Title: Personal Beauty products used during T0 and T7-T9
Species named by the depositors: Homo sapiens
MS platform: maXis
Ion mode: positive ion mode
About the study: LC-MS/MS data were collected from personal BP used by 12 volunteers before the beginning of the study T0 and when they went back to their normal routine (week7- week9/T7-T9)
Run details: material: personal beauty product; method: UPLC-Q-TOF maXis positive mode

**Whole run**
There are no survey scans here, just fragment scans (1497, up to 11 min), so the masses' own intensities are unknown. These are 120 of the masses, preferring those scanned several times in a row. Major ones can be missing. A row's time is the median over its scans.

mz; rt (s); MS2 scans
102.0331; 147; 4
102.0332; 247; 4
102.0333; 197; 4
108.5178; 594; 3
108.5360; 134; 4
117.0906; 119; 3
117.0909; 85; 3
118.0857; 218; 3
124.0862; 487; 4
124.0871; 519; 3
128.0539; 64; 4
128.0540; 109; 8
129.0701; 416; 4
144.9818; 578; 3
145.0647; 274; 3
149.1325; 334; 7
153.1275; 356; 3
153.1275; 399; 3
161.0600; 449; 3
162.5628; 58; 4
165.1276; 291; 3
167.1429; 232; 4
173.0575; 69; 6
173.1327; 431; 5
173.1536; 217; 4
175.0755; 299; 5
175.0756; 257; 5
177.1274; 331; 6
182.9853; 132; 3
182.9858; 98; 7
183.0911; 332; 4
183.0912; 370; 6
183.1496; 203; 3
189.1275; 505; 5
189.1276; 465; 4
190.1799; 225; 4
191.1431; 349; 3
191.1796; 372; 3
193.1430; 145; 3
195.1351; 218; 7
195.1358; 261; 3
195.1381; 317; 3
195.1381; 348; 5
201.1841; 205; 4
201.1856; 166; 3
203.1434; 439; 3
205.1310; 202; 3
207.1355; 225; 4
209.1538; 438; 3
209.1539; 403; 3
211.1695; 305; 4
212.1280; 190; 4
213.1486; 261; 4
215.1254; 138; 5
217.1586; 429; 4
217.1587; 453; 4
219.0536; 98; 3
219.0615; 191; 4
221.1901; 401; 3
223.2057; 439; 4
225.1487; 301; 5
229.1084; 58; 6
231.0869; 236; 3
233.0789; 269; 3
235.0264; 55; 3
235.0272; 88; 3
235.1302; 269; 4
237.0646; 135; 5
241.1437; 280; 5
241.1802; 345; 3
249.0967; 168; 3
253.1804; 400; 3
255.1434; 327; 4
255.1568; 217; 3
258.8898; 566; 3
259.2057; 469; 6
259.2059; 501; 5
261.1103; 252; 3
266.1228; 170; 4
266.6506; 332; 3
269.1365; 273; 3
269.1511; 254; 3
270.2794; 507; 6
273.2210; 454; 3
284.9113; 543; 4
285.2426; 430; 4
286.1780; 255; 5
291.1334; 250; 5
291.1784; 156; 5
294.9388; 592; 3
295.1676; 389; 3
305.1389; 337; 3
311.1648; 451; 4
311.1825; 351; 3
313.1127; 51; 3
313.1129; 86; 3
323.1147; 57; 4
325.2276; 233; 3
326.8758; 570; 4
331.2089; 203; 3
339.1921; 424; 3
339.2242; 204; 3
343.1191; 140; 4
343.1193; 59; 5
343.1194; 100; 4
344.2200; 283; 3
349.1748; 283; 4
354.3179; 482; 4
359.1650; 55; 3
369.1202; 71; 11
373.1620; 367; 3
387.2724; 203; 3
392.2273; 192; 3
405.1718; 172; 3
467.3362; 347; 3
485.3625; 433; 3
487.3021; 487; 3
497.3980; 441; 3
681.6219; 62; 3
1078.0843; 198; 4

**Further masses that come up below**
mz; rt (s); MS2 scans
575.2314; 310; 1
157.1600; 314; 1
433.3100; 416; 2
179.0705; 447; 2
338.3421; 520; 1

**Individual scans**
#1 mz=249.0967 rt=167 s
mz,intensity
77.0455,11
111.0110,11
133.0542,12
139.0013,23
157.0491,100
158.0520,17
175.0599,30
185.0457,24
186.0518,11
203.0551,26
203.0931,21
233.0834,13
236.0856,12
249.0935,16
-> C10H17O7+; most likely C10H16O7 as [M+H]+. No structure assigned.
Fragment ions:
- 157.0491: C7H9O4+
- 175.0599: C7H11O5+
- 185.0457: C8H9O5+
- 203.0551: C8H11O6+
Chance of each structure for C10H16O7 [M+H]+:
- 5-ethoxy-3-ethoxycarbonyl-3-hydroxy-5-oxopentanoic acid, CCOC(=O)CC(O)(CC(=O)O)C(=O)OCC, p=36%
- CCOC(=O)CC(O)(CC(=O)OCC)C(=O)O, p=10%
- 2-ethoxy-3-(2-ethoxy-2-oxoethyl)butanedioic acid, CCOC(=O)CC(C(=O)O)C(OCC)C(=O)O, p=10%
- not listed, p=44%

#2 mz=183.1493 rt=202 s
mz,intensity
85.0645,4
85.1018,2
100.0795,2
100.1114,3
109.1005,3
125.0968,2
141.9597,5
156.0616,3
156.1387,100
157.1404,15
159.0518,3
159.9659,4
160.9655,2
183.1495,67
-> C10H19N2O+; most likely C10H18N2O as [M+H]+. No structure assigned. This scan alone may not settle the call.
Fragment ions:
- 156.1387: C9H18NO+
- 183.1495: C10H19N2O+ precursor

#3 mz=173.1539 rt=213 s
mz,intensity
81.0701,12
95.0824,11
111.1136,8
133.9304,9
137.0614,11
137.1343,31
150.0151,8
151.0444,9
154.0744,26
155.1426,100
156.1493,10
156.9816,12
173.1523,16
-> C10H21O2+; most likely C10H20O2 as [M+H]+. No structure assigned.
Fragment ions:
- 81.0701: C6H9+
- 155.1426: C10H19O+
- 173.1523: C10H21O2+ precursor
Chance of each structure for C10H20O2 [M+H]+:
- Terpin, CC1(O)CCC(C(C)(C)O)CC1, p=30%
- 5-hydroxy-3,7-dimethyloctanal, CC(C)CC(O)CC(C)CC=O, p=19%
- 5-hexyloxolan-2-ol, CCCCCCC1CCC(O)O1, p=5%
- not listed, p=46%

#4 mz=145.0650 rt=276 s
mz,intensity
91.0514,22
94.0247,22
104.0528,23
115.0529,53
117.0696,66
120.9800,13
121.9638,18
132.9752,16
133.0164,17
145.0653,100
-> C10H9O+; most likely C10H8O as [M+H]+. No structure assigned.

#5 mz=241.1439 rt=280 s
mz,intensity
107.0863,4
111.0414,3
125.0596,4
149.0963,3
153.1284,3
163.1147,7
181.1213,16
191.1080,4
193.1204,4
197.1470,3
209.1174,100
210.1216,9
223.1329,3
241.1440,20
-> C13H21O4+; most likely C13H20O4 as [M+H]+. No structure assigned.
Fragment ions:
- 181.1213: C11H17O2+
- 209.1174: C12H17O3+
- 241.1440: C13H21O4+ precursor

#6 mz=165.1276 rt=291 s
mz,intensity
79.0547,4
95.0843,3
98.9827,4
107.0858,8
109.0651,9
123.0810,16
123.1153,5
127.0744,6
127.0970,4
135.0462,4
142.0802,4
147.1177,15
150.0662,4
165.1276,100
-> C11H17O+; most likely C11H16O as [M+H]+. No structure assigned.
Fragment ions:
- 79.0547: C6H7+
- 95.0843: C7H11+
- 107.0858: C8H11+
- 109.0651: C7H9O+
- 123.0810: C8H11O+
- 123.1153: C9H15+
- 147.1177: C11H15+
- 165.1276: C11H17O+ precursor
Chance of each structure for C11H16O [M+H]+:
- Jasmone, CCC=CCC1=C(C)CCC1=O, p=26%
- 6,6-dimethyl-4,5,7,7a-tetrahydro-1H-inden-2-one, CC1(C)CCC2=CC(=O)CC2C1, p=11%
- 4-butylidene-2-methylcyclohexa-1,5-dien-1-ol, CCCC=C1C=CC(O)=C(C)C1, p=5%
- not listed, p=58%

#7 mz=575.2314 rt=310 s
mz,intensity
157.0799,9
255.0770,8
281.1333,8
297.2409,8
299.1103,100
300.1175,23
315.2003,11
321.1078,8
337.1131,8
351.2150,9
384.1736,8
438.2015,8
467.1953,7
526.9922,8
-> [2M+Na]+ of C12H20O7; best candidate, uncertain: Triethyl citrate, CCOC(=O)CC(O)(CC(=O)OCC)C(=O)OCC. Likely class: Carboxylic acids and derivatives. Another ion of the same compound would help confirm this.

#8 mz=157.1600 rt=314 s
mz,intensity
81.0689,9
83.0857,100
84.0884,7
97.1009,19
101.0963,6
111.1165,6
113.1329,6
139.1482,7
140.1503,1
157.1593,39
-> [M+H]+ of C10H20O; best candidate, uncertain: Menthol(-), CC1CCC(C(C)C)C(O)C1.
Fragment ions:
- 81.0689: C6H9+
- 83.0857: C6H11+
- 97.1009: C7H13+
- 101.0963: C6H13O+
- 111.1165: C8H15+
- 113.1329: C8H17+
- 139.1482: C10H19+
- 157.1593: C10H21O+ precursor
Chance of each structure:
- Menthol(-), CC1CCC(C(C)C)C(O)C1 as [M+H]+, p=52%
- 2,7-dimethyloctane-2,7-diol, CC(C)(O)CCCCC(C)(C)O as [M+H-H2O]+, p=4%
- Carvomenthol, CC(C)C1CCC(C)C(O)C1 as [M+H]+, p=3%
- not listed, p=41%

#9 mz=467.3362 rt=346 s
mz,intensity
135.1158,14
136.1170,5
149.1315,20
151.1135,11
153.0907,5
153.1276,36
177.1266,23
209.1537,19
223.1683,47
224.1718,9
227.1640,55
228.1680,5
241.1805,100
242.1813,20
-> C27H47O6+; most likely C27H46O6 as [M+H]+. No structure assigned.
Fragment ions:
- 135.1158: C10H15+
- 149.1315: C11H17+
- 153.0907: C9H13O2+
- 153.1276: C10H17O+
- 177.1266: C12H17O+
- 209.1537: C13H21O2+
- 223.1683: C14H23O2+
- 227.1640: C13H23O3+
- 241.1805: C14H25O3+

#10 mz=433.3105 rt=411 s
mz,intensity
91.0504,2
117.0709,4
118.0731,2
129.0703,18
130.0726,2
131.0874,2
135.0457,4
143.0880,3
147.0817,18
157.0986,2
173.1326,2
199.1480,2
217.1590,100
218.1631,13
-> Likely alpha-hexylcinnamaldehyde, CCCCCCC(C=O)=Cc1ccccc1 (C15H20O, [2M+H]+). Likely class: Cinnamaldehydes. Another ion of the same compound would help confirm this.
Fragment ions:
- 117.0709: C9H9+
- 129.0703: C10H9+
- 147.0817: C10H11O+
- 217.1590: C15H21O+

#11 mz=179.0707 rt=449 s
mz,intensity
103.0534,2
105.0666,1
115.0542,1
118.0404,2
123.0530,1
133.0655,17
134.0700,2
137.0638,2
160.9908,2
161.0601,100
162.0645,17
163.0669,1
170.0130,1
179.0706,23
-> C10H10O3, seen as [M+H]+. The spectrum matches 4-Methoxycinnamic acid, COc1ccc(C=CC(=O)O)cc1 (MSI level 2). Could also be 3-Methoxycinnamic acid (COc1cccc(C=CC(=O)O)c1).
Fragment ions:
- 103.0534: C8H7+
- 133.0655: C9H9O+
- 161.0601: C10H9O2+
- 179.0706: C10H11O3+ precursor

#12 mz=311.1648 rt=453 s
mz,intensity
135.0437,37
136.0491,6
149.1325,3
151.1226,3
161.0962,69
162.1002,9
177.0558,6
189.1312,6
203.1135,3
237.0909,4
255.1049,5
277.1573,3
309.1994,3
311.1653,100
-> Tentative: Avobenzone (C20H22O3, [M+H]+), COc1ccc(C(=O)CC(=O)c2ccc(C(C)(C)C)cc2)cc1, or a close isomer.
Fragment ions:
- 135.0437: C8H7O2+
- 161.0962: C11H13O+
- 177.0558: C10H9O3+
- 311.1653: C20H23O3+ precursor

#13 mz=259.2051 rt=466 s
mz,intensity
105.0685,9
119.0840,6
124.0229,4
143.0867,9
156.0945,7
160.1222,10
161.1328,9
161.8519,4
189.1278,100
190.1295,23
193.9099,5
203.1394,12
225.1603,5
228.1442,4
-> C18H27O+; most likely C18H26O as [M+H]+. No structure assigned.
Fragment ions:
- 105.0685: C8H9+
- 143.0867: C11H11+
- 161.1328: C12H17+
- 189.1278: C13H17O+
Chance of each structure for C18H26O [M+H]+:
- Versalide, CCc1cc2c(cc1C(C)=O)C(C)(C)CCC2(C)C, p=20%
- traseolide, CC(=O)c1cc2c(cc1C)C(C)(C)C(C)C2C(C)C, p=17%
- not listed, p=63%

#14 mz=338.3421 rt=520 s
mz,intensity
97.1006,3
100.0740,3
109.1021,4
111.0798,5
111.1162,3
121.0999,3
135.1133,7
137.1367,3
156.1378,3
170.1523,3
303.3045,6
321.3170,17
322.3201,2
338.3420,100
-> Lipid FA 22:1 amide (C22H43NO, [M+H]+); chains and positions are not fixed.
Fragment ions:
- 97.1006: C7H13+
- 109.1021: C8H13+
- 111.0798: C7H11O+
- 111.1162: C8H15+
- 121.0999: C9H13+
- 156.1378: C9H18NO+
- 170.1523: C10H20NO+
- 303.3045: C22H39+
- 321.3170: C22H41O+
- 338.3420: C22H44NO+ precursor

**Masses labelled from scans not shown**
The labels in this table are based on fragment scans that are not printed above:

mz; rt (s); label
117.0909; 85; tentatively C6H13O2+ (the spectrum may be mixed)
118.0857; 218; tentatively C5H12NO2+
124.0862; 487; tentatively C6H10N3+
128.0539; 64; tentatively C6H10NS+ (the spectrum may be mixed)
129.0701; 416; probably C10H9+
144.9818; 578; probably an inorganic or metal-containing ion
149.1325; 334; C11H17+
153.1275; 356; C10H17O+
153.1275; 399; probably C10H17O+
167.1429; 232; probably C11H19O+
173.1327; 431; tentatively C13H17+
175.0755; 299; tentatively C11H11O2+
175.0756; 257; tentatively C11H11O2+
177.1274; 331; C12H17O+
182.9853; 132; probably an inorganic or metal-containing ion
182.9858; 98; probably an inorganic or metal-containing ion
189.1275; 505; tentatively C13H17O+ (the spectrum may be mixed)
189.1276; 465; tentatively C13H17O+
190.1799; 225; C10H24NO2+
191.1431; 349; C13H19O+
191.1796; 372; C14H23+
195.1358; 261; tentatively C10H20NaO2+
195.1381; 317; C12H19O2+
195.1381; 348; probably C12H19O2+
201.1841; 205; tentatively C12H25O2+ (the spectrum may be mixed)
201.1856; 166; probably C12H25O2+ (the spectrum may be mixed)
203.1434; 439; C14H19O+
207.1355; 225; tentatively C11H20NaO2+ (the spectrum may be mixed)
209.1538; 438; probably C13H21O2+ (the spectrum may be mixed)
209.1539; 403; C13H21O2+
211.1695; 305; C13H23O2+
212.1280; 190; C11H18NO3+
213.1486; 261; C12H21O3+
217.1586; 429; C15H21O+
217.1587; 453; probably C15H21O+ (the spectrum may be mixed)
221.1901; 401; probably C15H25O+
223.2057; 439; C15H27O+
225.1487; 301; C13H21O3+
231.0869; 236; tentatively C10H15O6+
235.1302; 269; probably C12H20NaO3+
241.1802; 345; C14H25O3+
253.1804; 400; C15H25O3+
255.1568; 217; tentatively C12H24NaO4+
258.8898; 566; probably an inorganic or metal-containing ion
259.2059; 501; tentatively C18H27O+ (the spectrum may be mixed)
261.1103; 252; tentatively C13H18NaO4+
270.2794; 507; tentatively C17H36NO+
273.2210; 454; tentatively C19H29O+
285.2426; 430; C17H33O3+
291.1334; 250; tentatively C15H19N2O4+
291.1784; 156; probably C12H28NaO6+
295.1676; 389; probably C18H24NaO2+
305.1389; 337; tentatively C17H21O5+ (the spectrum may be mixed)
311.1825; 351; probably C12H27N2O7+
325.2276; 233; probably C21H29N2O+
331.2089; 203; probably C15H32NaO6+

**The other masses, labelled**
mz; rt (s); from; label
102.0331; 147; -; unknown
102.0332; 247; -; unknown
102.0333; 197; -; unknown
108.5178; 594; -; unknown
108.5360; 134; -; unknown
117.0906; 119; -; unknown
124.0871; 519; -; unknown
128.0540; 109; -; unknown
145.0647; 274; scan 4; probably C10H8O [M+H]+
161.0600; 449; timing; probably [M+H-H2O]+ of the molecule that gives 179.0705 (putatively 4-Methoxycinnamic acid or an isomer)
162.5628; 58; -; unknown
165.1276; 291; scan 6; probably C11H16O [M+H]+
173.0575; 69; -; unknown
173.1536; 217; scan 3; probably C10H20O2 [M+H]+
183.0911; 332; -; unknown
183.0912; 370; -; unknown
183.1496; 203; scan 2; probably C10H18N2O [M+H]+
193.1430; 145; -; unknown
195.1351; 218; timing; probably [M+Na]+ of the molecule that gives 173.1536 (C10H20O2)
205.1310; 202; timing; probably [M+Na]+ of the molecule that gives 183.1496 (C10H18N2O)
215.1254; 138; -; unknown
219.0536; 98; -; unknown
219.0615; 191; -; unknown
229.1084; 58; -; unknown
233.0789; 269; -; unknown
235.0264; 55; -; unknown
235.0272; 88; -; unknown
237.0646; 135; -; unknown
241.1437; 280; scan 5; probably C13H20O4 [M+H]+
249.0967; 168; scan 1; probably C10H16O7 [M+H]+
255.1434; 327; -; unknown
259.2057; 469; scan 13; probably C18H26O [M+H]+
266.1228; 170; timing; probably [M+NH4]+ of the molecule that gives 249.0967 (C10H16O7)
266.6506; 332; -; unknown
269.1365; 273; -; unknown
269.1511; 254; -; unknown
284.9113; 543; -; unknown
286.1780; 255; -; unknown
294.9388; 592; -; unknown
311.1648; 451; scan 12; tentatively Avobenzone or an isomer, C20H22O3 [M+H]+
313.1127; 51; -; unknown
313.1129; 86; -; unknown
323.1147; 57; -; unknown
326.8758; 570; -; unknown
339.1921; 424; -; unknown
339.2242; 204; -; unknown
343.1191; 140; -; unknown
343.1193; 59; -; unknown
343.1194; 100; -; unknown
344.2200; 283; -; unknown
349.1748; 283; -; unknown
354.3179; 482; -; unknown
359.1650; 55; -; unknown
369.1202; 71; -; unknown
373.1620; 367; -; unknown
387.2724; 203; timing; probably [2M+Na]+ of the molecule that gives 183.1496 (C10H18N2O)
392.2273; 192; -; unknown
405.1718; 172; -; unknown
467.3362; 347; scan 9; probably C27H46O6 [M+H]+
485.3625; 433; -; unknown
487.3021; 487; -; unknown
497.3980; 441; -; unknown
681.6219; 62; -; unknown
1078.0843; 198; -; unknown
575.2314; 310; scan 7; tentatively Triethyl citrate, C12H20O7 [2M+Na]+, usually a lab contaminant
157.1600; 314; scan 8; tentatively Menthol(-), C10H20O [M+H]+
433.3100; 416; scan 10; likely alpha-hexylcinnamaldehyde, C15H20O [2M+H]+
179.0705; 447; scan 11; putatively 4-Methoxycinnamic acid or an isomer, C10H10O3 [M+H]+
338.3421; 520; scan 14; FA 22:1 amide, C22H43NO [M+H]+, usually a lab contaminant

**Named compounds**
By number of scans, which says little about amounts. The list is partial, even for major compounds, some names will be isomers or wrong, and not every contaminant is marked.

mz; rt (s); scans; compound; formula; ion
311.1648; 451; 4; tentatively Avobenzone or an isomer; C20H22O3; [M+H]+
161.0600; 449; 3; putatively 4-Methoxycinnamic acid or an isomer; C10H10O3; probably [M+H-H2O]+
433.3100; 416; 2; likely alpha-hexylcinnamaldehyde; C15H20O; [2M+H]+
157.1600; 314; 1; tentatively Menthol(-); C10H20O; [M+H]+
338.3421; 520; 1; FA 22:1 amide, usually a lab contaminant; C22H43NO; [M+H]+
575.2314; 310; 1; tentatively Triethyl citrate, usually a lab contaminant; C12H20O7; [2M+Na]+